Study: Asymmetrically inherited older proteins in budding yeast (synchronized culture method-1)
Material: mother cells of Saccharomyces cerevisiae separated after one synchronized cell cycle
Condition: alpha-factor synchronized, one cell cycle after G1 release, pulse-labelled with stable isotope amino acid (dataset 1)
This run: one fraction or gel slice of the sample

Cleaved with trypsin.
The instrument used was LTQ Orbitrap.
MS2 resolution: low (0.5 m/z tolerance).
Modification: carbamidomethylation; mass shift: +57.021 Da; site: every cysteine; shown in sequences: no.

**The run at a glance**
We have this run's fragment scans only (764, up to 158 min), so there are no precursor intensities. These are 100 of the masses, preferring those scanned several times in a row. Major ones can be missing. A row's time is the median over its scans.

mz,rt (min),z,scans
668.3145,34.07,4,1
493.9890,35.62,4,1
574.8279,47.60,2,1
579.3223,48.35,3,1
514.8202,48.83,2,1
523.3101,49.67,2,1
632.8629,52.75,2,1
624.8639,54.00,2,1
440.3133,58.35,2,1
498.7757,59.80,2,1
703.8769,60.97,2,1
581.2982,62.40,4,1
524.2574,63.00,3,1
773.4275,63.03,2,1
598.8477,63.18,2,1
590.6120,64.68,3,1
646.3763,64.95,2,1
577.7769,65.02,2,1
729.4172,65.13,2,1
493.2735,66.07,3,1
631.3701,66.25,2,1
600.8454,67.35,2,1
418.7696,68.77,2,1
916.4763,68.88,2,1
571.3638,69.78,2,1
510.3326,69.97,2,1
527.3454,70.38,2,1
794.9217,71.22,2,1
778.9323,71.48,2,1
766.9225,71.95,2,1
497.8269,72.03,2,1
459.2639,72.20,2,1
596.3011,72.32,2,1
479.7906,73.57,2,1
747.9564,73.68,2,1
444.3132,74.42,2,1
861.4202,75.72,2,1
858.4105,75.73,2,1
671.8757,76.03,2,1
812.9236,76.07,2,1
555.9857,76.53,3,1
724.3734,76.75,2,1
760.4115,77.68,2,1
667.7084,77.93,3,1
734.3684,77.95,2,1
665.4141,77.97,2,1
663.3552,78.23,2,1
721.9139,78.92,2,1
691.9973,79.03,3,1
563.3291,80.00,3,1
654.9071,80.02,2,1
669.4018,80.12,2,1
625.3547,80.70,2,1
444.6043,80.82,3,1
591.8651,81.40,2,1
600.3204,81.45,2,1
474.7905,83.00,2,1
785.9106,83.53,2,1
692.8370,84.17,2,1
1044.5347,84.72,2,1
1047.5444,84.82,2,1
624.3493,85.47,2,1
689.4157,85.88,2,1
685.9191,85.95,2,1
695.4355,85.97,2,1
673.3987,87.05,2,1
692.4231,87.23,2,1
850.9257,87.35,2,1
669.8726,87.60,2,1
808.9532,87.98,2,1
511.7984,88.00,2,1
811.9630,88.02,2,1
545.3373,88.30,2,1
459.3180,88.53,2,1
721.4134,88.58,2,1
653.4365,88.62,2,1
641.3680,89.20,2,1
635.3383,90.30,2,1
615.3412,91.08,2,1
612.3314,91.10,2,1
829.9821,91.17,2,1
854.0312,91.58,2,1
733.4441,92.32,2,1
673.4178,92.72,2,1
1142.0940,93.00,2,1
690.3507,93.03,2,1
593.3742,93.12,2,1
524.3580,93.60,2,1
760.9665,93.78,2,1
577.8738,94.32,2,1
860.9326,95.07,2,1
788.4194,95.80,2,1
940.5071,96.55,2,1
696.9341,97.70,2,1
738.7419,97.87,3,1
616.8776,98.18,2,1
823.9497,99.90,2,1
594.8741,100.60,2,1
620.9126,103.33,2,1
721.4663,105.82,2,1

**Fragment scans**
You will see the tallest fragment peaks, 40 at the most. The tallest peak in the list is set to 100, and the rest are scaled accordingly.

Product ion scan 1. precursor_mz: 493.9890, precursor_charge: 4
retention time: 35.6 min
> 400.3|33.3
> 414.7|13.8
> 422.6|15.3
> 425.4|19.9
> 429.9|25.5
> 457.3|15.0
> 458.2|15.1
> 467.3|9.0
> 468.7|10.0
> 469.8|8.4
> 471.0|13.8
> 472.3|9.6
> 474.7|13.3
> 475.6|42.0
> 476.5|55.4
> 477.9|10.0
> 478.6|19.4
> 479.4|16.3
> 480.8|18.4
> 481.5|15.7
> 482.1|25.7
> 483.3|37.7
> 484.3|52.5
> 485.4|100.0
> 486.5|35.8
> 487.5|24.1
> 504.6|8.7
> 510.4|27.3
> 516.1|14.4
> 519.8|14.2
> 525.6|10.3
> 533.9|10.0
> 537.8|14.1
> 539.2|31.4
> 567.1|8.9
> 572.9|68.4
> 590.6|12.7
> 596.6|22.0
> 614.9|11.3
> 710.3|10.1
Putative peptide: WATHGRPEQVNCHPQR
Posterior probability: 0.95
Annotated peaks: 572.9 is y14+++ or b10-H2O++ | 400.3 is y3+ | 539.2 is y13+++ | 519.8 is y8++

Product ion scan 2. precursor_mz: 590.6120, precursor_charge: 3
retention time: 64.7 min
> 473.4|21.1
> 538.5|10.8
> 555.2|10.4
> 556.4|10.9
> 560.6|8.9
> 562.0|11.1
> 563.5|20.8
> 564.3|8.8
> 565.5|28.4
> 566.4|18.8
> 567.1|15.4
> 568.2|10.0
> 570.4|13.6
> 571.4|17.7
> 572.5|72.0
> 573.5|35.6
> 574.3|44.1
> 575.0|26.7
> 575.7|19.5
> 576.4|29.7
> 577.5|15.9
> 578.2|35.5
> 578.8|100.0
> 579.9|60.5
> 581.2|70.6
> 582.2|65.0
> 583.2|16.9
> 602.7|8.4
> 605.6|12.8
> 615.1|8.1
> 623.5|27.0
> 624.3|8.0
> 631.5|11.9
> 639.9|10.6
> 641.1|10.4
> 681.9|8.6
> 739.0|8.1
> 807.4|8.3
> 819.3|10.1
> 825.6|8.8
Putative peptide: HCGISCMVTTGGTNLR[Label:13C(6)]
Posterior probability: 0.45
Other possibilities: something else, 0.55
Annotated peaks: 574.3 is b10++ | 623.5 is y6+ | 473.4 is b8++ | 631.5 is b12++ | 555.2 is b5+ | 825.6 is y8+ | 681.9 is b13++ | 602.7 is b11++ | 739.0 is b14++ | 624.3 is y6+ iso1

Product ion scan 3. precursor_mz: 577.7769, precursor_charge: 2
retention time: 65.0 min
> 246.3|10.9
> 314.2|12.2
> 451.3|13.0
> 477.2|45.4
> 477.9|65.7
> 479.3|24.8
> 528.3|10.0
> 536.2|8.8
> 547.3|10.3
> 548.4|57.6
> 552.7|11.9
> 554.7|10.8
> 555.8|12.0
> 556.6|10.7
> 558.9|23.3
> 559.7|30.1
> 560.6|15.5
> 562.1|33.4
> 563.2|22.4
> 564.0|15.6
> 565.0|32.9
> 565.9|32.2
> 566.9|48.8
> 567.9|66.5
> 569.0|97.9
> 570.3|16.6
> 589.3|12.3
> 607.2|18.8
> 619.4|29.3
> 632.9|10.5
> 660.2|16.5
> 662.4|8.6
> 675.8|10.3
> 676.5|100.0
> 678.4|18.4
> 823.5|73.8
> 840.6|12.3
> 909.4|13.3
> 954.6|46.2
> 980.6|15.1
Putative peptide: VTMFGAACAAR
Posterior probability: 0.99
Annotated peaks: 676.5 is y7+ | 569.0 is parent-H2O++ | 823.5 is y8+ | 477.9 is y9++ | 548.4 is y5+ | 954.6 is y9+ | 477.2 is y4+ | 619.4 is y6+ | 479.3 is b4+ | 607.2 is b6+ | 678.4 is b7+ | 980.6 is b10+ | 909.4 is b9+ | 451.3 is a4+ | 589.3 is b6-H2O+ | 314.2 is b3-H2O+ | 246.3 is y2+ | 528.3 is y10++ | 536.2 is b5+

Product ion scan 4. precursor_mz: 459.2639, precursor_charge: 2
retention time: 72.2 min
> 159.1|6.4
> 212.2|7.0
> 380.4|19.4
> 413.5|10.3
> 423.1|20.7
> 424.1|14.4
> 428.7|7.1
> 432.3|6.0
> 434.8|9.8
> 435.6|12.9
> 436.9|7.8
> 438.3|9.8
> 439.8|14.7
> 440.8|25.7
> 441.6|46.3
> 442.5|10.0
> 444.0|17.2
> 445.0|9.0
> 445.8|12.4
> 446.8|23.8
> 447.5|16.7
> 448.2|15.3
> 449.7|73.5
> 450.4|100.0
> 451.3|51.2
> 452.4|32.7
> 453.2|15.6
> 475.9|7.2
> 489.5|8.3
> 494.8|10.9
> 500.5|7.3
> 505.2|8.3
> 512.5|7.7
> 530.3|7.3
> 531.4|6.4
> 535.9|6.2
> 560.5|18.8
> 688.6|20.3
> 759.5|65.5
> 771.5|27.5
Putative peptide: ASAQFFLK[Label:13C(6)]
Posterior probability: 0.99
Annotated peaks: 450.4 is parent-H2O++ | 759.5 is y6+ | 688.6 is y5+ | 380.4 is y6++ | 560.5 is y4+ | 413.5 is y3+ | 505.2 is b5+ | 212.2 is b3-H2O+ | 159.1 is b2+

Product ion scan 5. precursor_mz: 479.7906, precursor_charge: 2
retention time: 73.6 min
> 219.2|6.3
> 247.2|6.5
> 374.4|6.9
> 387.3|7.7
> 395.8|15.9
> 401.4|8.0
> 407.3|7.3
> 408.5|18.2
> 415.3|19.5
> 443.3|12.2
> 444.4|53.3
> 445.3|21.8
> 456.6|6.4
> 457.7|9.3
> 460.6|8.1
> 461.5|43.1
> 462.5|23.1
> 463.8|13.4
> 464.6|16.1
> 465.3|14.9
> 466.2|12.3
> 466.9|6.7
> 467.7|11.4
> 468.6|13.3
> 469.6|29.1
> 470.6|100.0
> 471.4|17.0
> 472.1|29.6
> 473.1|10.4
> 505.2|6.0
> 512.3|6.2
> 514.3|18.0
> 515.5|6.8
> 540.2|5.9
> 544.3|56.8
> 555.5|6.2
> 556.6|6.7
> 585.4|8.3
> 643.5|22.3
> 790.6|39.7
Putative peptide: APFVVALNK
Posterior probability: 0.99
Annotated peaks: 470.6 is parent-H2O++ | 544.3 is y5+ | 444.4 is y8++ | 790.6 is y7+ | 643.5 is y6+ | 415.3 is b4+ | 514.3 is b5+ | 395.8 is y7++ | 585.4 is b6+ | 387.3 is a4+ | 374.4 is y3+ | 515.5 is b5+ iso1

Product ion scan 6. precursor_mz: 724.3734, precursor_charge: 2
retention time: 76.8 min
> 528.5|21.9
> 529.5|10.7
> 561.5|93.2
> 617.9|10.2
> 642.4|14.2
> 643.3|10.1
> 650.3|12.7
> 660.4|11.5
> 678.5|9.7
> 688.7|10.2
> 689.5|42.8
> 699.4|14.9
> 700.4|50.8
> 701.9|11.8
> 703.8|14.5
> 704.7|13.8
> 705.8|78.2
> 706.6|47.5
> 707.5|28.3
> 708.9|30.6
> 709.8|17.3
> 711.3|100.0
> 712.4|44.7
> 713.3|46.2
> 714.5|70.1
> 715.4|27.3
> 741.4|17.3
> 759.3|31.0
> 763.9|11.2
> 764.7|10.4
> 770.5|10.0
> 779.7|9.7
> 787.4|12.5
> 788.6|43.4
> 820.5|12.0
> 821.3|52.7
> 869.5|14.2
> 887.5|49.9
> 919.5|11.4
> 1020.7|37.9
Putative peptide: NVTITMVQPGTMR
Posterior probability: 0.99
Annotated peaks: 561.5 is y5+ | 887.5 is b8+ | 788.6 is y7+ | 689.5 is y6+ | 1020.7 is y9+ | 759.3 is b7+ | 741.4 is b7-H2O+ | 869.5 is b8-H2O+ | 642.4 is b6-H2O+ | 660.4 is b6+ | 919.5 is y8+ | 770.5 is y7-H2O+

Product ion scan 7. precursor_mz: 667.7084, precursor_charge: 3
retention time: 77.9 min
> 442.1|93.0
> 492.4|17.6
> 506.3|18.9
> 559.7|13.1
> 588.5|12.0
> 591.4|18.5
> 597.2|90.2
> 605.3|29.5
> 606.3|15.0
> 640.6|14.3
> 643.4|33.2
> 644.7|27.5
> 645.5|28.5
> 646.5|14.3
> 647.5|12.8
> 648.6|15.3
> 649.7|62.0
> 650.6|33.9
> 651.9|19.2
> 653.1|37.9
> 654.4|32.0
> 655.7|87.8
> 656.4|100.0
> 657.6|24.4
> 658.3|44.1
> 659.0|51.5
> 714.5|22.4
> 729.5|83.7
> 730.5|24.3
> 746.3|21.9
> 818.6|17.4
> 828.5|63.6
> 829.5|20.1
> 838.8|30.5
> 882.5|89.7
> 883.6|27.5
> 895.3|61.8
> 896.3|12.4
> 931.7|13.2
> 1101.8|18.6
Putative peptide: LVIGQHGLLSTPAASHIMR
Posterior probability: 0.99
Annotated peaks: 442.1 is y8++ | 597.2 is y17+++ | 882.5 is y8+ | 895.3 is y17++ | 643.4 is y5+ | 838.8 is y16++ | 883.6 is y8+ iso1 | 644.7 is b13++ | 714.5 is y6+ | 746.3 is y14++ | 492.4 is y9++ | 818.6 is b8+ | 931.7 is b9+

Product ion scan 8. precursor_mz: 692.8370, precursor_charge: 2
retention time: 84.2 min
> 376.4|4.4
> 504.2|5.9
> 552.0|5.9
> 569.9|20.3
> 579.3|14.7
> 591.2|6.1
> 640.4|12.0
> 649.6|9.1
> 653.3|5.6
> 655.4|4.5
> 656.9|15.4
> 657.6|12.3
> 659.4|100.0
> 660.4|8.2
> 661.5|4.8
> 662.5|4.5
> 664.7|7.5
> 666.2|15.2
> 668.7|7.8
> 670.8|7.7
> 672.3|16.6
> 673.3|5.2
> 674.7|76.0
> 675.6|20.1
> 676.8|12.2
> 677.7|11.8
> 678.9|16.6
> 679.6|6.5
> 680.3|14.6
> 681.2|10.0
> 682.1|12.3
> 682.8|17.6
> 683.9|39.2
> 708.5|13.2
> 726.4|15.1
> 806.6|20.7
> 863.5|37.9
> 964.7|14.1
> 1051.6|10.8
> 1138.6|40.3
Putative peptide: FVSSTGFPWSNR
Posterior probability: 0.99
Annotated peaks: 659.4 is y5+ | 1138.6 is y10+ | 683.9 is parent-H2O++ | 863.5 is y7+ | 806.6 is y6+ | 569.9 is y10++ | 726.4 is b7+ | 579.3 is b6+ | 964.7 is y8+ | 708.5 is b7-H2O+ | 1051.6 is y9+ | 660.4 is y5+ iso1 | 504.2 is b5-H2O+ | 376.4 is y3+

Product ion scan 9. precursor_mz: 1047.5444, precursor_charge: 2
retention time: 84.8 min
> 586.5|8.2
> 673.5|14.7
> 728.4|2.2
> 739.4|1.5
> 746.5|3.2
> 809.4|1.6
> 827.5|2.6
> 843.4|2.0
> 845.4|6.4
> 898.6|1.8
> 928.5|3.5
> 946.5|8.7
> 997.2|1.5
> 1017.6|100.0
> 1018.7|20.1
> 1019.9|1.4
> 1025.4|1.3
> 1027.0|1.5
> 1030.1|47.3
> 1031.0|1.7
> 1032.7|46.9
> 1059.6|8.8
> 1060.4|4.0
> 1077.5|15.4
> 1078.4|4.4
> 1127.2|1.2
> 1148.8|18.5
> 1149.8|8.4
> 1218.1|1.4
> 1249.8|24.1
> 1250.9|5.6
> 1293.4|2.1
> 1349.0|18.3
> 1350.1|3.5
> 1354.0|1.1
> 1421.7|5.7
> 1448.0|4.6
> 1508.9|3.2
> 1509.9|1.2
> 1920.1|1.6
Putative peptide: GVCASTAVVTMPLQSPVTNR[Label:13C(6)]
Posterior probability: 0.90
Annotated peaks: 1017.6 is y9+ | 1249.8 is y11+ | 1018.7 is y9+ iso1 | 1148.8 is y10+ | 1349.0 is y12+ | 1077.5 is b11+ | 1059.6 is b11-H2O+ | 946.5 is b10+ | 1149.8 is y10+ iso1 | 1250.9 is y11+ iso1 | 1448.0 is y13+ | 1078.4 is b11+ iso1 | 1060.4 is b11-H2O+ iso1 | 928.5 is b10-H2O+ | 1350.1 is y12+ iso1 | 746.5 is b8+ | 827.5 is b9-H2O+ | 728.4 is b8-H2O+ | 1920.1 is y18-H2O+

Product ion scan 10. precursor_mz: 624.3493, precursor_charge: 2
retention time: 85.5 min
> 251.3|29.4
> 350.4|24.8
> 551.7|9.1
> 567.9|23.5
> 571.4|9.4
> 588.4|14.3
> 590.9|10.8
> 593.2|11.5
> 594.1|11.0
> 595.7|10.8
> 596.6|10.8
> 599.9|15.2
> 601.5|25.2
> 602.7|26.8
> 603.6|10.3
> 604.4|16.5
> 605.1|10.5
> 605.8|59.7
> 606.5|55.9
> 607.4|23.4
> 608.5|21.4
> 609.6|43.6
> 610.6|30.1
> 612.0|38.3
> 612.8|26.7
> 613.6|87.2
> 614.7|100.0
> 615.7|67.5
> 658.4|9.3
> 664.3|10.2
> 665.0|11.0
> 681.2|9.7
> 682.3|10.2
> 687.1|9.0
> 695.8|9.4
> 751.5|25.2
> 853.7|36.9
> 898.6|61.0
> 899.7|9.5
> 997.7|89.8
Putative peptide: IHVFSFLQTR
Posterior probability: 0.99
Annotated peaks: 997.7 is y8+ | 898.6 is y7+ | 251.3 is b2+ | 751.5 is y6+ | 350.4 is b3+ | 567.9 is y9++ | 899.7 is y7+ iso1

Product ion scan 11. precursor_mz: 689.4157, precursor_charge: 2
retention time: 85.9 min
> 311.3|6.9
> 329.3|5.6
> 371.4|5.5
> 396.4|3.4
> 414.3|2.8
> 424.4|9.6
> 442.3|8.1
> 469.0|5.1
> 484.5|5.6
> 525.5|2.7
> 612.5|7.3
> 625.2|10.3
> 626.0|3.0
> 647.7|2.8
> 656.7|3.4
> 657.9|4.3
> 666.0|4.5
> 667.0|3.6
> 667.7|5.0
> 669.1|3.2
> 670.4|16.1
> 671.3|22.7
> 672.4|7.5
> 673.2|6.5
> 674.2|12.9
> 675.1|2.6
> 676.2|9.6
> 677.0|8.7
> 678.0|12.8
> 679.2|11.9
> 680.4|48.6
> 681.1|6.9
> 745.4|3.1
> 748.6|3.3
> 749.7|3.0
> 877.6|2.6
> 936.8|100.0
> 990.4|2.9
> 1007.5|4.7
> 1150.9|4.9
Putative peptide: INTLPQVQLPVR
Posterior probability: 0.99
Annotated peaks: 936.8 is y8+ | 680.4 is parent-H2O++ | 424.4 is b4-H2O+ | 442.3 is b4+ | 612.5 is y5+ | 311.3 is b3-H2O+ | 329.3 is b3+ | 484.5 is y4+ | 371.4 is y3+ | 469.0 is y8++ | 1150.9 is y10+ | 1007.5 is b9+ | 748.6 is b7-H2O+ | 414.3 is a4+ | 525.5 is y9++ | 877.6 is b8-NH3+

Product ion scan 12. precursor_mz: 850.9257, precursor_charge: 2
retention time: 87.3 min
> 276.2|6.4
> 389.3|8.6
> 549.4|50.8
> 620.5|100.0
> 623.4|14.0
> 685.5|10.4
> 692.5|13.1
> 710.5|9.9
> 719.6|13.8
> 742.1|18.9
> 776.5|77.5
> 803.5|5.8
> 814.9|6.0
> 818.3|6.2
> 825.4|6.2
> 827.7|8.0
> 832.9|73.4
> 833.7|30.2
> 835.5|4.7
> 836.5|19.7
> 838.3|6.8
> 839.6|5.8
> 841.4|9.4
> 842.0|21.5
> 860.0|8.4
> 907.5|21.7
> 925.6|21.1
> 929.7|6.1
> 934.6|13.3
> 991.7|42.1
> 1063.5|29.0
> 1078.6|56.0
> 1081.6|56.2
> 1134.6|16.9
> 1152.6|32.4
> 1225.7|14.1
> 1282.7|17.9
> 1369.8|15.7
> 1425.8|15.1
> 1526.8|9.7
Putative peptide: AFISGFSGSAGVACITR
Posterior probability: 0.99
Annotated peaks: 620.5 is y5+ | 776.5 is y7+ | 1081.6 is b12+ | 1078.6 is y11+ | 549.4 is y4+ | 991.7 is y10+ | 1152.6 is b13+ | 1063.5 is b12-H2O+ | 907.5 is b10-H2O+ | 842.0 is parent-H2O++ | 925.6 is b10+ | 836.5 is b9-H2O+ | 742.1 is y15++ | 1282.7 is y13+ | 1134.6 is b13-H2O+ | 1369.8 is y14+ | 1425.8 is b15+ | 1225.7 is y12+ | 623.4 is b6+ | 719.6 is y6+ | 934.6 is y9+ | 692.5 is b7-H2O+ | 685.5 is y14++ | 710.5 is b7+ | 1526.8 is b16+ | 389.3 is y3+ | 276.2 is y2+

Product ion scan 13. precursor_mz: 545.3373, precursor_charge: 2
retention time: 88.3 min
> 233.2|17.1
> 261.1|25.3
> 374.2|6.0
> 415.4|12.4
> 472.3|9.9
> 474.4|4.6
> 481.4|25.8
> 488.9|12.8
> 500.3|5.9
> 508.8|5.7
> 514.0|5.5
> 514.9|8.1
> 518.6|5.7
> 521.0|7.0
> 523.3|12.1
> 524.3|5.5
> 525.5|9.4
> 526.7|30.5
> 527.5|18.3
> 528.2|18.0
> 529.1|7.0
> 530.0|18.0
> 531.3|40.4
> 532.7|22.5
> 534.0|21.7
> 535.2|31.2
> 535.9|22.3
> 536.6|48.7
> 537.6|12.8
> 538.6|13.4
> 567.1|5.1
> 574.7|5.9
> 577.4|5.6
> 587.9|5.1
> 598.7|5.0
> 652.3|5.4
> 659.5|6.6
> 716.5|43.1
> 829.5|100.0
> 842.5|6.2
Putative peptide: LFLGQGLITK
Posterior probability: 0.99
Annotated peaks: 829.5 is y8+ | 536.6 is parent-H2O++ | 716.5 is y7+ | 531.3 is y5+ | 261.1 is b2+ | 233.2 is a2+ | 488.9 is y9++ | 415.4 is y8++ | 659.5 is y6+ | 842.5 is b8+ | 374.2 is b3+ | 474.4 is y4+

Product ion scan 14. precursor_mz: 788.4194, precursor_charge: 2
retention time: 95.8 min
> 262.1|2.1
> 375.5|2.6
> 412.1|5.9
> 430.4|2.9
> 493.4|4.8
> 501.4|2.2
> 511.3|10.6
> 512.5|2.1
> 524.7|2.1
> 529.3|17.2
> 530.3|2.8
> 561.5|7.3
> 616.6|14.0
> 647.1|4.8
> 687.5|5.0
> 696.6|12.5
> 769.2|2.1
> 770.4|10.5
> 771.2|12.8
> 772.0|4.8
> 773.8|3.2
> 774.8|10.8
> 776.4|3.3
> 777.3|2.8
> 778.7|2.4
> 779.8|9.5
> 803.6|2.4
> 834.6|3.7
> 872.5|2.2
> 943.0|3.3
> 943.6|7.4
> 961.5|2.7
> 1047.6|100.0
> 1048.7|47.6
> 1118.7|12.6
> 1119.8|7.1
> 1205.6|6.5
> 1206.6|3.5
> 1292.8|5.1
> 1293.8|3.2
Putative peptide: LAVSSAPFNQWLSR
Posterior probability: 0.99
Annotated peaks: 1047.6 is y8+ | 1048.7 is y8+ iso1 | 529.3 is b6+ | 1118.7 is y9+ | 696.6 is y12++ | 511.3 is b6-H2O+ | 779.8 is parent-H2O++ | 561.5 is y4+ | 1119.8 is y9+ iso1 | 1205.6 is y10+ | 1292.8 is y11+ | 647.1 is y11++ | 1206.6 is y10+ iso1 | 1293.8 is y11+ iso1 | 430.4 is a5+ | 530.3 is b6+ iso1 | 375.5 is y3+ | 803.6 is y6+ | 501.4 is a6+ | 512.5 is b6-H2O+ iso1 | 262.1 is y2+

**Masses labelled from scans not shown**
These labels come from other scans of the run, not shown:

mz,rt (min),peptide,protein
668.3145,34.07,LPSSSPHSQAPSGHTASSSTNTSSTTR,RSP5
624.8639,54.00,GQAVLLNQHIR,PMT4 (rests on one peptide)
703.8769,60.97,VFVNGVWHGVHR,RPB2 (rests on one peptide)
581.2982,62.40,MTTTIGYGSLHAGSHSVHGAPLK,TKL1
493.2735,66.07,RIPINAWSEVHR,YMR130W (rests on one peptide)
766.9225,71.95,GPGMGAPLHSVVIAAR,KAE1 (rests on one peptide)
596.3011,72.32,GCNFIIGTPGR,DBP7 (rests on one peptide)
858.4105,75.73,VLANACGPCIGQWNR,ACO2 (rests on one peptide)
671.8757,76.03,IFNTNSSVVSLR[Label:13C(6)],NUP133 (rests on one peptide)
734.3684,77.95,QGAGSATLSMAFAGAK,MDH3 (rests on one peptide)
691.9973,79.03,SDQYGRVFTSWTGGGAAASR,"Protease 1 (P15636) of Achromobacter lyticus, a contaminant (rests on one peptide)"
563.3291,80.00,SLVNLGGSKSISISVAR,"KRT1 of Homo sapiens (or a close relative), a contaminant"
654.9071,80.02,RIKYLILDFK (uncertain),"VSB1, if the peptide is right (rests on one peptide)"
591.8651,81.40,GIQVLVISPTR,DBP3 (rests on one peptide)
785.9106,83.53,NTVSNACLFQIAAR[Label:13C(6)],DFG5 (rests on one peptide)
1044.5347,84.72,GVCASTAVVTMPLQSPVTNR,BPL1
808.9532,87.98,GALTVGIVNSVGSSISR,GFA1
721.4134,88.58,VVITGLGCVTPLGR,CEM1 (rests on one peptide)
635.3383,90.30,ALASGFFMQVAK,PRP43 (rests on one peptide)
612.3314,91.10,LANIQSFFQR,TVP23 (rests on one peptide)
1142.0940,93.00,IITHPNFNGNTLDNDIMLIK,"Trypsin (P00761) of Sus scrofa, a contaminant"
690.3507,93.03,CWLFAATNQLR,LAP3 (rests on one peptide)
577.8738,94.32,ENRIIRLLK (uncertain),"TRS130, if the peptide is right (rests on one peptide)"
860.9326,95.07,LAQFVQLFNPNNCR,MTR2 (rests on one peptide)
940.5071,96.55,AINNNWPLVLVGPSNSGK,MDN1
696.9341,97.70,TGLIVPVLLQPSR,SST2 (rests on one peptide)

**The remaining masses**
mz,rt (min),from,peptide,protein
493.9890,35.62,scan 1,WATHGRPEQVNCHPQR,GFA1
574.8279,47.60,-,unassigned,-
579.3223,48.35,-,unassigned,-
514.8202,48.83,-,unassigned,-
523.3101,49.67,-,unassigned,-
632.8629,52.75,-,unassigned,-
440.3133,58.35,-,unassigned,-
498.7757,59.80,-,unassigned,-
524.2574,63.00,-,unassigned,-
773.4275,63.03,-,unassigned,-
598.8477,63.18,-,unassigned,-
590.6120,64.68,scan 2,HCGISCMVTTGGTNLR[Label:13C(6)] (only a guess),"DHH1, if the peptide is right"
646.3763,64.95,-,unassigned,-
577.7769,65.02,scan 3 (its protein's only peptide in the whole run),VTMFGAACAAR,APE2 (rests on one peptide)
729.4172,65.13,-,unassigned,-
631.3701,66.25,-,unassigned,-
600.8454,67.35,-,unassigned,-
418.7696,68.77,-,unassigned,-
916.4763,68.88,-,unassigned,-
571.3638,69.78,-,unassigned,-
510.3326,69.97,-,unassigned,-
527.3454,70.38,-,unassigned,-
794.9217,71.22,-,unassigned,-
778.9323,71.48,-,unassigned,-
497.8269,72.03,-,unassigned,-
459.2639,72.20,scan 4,ASAQFFLK[Label:13C(6)],CHA1
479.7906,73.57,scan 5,APFVVALNK,FUN12
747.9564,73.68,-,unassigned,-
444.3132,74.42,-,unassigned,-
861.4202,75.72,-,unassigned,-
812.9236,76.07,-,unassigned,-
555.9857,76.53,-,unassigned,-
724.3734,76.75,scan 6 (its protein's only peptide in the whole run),NVTITMVQPGTMR,PBR1 (rests on one peptide)
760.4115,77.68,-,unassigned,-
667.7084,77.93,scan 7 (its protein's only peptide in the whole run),LVIGQHGLLSTPAASHIMR,PGM2 (rests on one peptide)
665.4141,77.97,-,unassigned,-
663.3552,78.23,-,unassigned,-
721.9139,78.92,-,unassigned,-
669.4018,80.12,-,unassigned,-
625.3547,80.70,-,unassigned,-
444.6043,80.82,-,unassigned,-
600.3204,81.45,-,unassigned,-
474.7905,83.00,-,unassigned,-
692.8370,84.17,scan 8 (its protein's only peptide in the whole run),FVSSTGFPWSNR,NPL4 (rests on one peptide)
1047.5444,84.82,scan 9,GVCASTAVVTMPLQSPVTNR[Label:13C(6)],BPL1
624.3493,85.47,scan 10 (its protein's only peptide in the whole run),IHVFSFLQTR,SAC1 (rests on one peptide)
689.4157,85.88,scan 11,INTLPQVQLPVR,ECM29
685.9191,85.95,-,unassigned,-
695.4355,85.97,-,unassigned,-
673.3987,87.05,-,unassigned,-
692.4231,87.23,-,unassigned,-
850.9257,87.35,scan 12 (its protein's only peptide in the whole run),AFISGFSGSAGVACITR,FRA1 (rests on one peptide)
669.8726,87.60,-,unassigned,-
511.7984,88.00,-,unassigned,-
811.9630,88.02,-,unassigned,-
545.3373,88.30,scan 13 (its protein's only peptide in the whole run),LFLGQGLITK,RTN1 (rests on one peptide)
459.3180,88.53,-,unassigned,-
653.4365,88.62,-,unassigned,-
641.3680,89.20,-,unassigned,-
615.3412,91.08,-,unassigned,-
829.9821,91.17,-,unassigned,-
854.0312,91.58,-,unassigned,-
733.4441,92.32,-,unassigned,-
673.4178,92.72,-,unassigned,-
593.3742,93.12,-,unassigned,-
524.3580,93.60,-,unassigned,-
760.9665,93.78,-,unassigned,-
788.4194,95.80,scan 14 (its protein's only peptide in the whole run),LAVSSAPFNQWLSR,MRPL13 (rests on one peptide)
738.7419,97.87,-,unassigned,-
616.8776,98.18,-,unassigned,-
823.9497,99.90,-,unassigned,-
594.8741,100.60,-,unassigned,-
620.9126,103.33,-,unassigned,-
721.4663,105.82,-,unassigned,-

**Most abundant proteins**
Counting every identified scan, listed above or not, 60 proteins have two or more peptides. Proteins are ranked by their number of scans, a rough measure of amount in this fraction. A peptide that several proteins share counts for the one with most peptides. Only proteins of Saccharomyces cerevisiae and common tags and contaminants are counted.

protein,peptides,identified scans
"Enolase 2 (ENO2, P00925)",3,28
"Pyruvate kinase 1 (CDC19, P00549)",2,15
"Keratin, type II cytoskeletal 1 (KRT1, P04264, Homo sapiens), a common contaminant",7,7
"Fatty acid synthase subunit beta (FAS1, P07149)",5,6
"Trypsin (P00761, Sus scrofa), a common contaminant",3,5
"Transketolase 1 (TKL1, P23254)",2,5
"Fatty acid synthase subunit alpha (FAS2, P19097)",4,4
"Cell division control protein 48 (CDC48, P25694)",4,4
"Eukaryotic translation initiation factor 5B (FUN12, P39730)",3,4
"NADPH--cytochrome P450 reductase (NCP1, P16603)",2,4
"Acetyl-CoA carboxylase (ACC1, Q00955)",3,3
"ATP-dependent RNA helicase DHH1 (DHH1, P39517)",3,3
"Transposon Ty1-DR6 Gag-Pol polyprotein (TY1B-DR6, P0C2I3) (or a close relative)",3,3
"Midasin (MDN1, Q12019)",3,3
"ATP-dependent RNA helicase DBP5 (DBP5, P20449)",3,3
"Non-selective voltage-gated ion channel 1 (POR1, P04840)",3,3
"Proteasome component ECM29 (ECM29, P38737)",3,3
"Hexokinase-2 (HXK2, P04807)",3,3
"5-methyltetrahydropteroyltriglutamate--homocysteine methyltransferase (MET6, P05694)",3,3
"Mitochondrial phosphate carrier protein (MIR1, P23641)",3,3
"Multifunctional protein URA2 (URA2, P07259)",3,3
"6-phosphogluconate dehydrogenase, decarboxylating 1 (GND1, P38720) (or a close relative)",2,3
"Large ribosomal subunit protein uL4A (RPL4A, P10664) (or a close relative)",2,3
"SRP-independent targeting protein 3 (PHO88, P38264)",2,3
"ATP-dependent RNA helicase eIF4A (TIF1, P10081)",2,3
"Alcohol dehydrogenase 1 (ADH1, P00330)",2,3
"Large ribosomal subunit protein uL11A (RPL12A, P0CX53)",2,3
"Large ribosomal subunit protein eL24A (RPL24A, P04449) (or a close relative)",2,3
"Biotin--protein ligase (BPL1, P48445)",2,3
"Glyceraldehyde-3-phosphate dehydrogenase 3 (TDH3, P00359) (or a close relative)",2,3
"Polyadenylate-binding protein, cytoplasmic and nuclear (PAB1, P04147)",2,3
"Small ribosomal subunit protein uS13A (RPS18A, P0CX55)",2,3
"Small ribosomal subunit protein uS7 (RPS5, P26783)",2,3
"Small ribosomal subunit protein uS17A (RPS11A, P0CX47)",2,2
"Large ribosomal subunit protein eL8A (RPL8A, P17076) (or a close relative)",2,2
"Small ribosomal subunit protein uS3 (RPS3, P05750)",2,2
"FK506-binding protein 1 (FPR1, P20081)",2,2
"Uncharacterized protein YNL208W (YNL208W, P40159)",2,2
"Triosephosphate isomerase (TPI1, P00942)",2,2
"ATP-dependent 6-phosphofructokinase subunit alpha (PFK1, P16861)",2,2
"Catabolic L-serine/threonine dehydratase (CHA1, P25379)",2,2
"Tubulin beta chain (TUB2, P02557)",2,2
"Putative proline--tRNA ligase YHR020W (YHR020W, P38708)",2,2
"Fructose-bisphosphate aldolase (FBA1, P14540)",2,2
"Hexokinase-1 (HXK1, P04806)",2,2
"Mitochondrial oxaloacetate transport protein (OAC1, P32332)",2,2
"Large ribosomal subunit protein eL43A (RPL43A, P0CX25)",2,2
"E3 ubiquitin-protein ligase RSP5 (RSP5, P39940)",2,2
"Dihydroxy-acid dehydratase, mitochondrial (ILV3, P39522)",2,2
"Methylenetetrahydrofolate reductase 2 (MET13, P53128)",2,2
"ER-localized J domain-containing protein 5 (ERJ5, P43613)",2,2
"Glycerol-3-phosphate dehydrogenase [NAD(+)] 1 (GPD1, Q00055)",2,2
"Magnesium-activated aldehyde dehydrogenase, cytosolic (ALD6, P54115)",2,2
"Glutamine--fructose-6-phosphate aminotransferase [isomerizing] (GFA1, P14742)",2,2
"Glycerol-1-phosphate phosphohydrolase 1 (GPP1, P41277) (or a close relative)",2,2
"Small ribosomal subunit protein eS24A (RPS24A, P0CX31)",2,2
"Succinate--CoA ligase [ADP-forming] subunit alpha, mitochondrial (LSC1, P53598)",2,2
"Keratin, type II cytoskeletal 6A (KRT6A, P02538, Homo sapiens), a common contaminant",2,2
"Keratin, type I cytoskeletal 10 (KRT10, P13645, Homo sapiens), a common contaminant",2,2
"Keratin, type II cytoskeletal 2 epidermal (KRT2, P35908, Homo sapiens), a common contaminant",2,2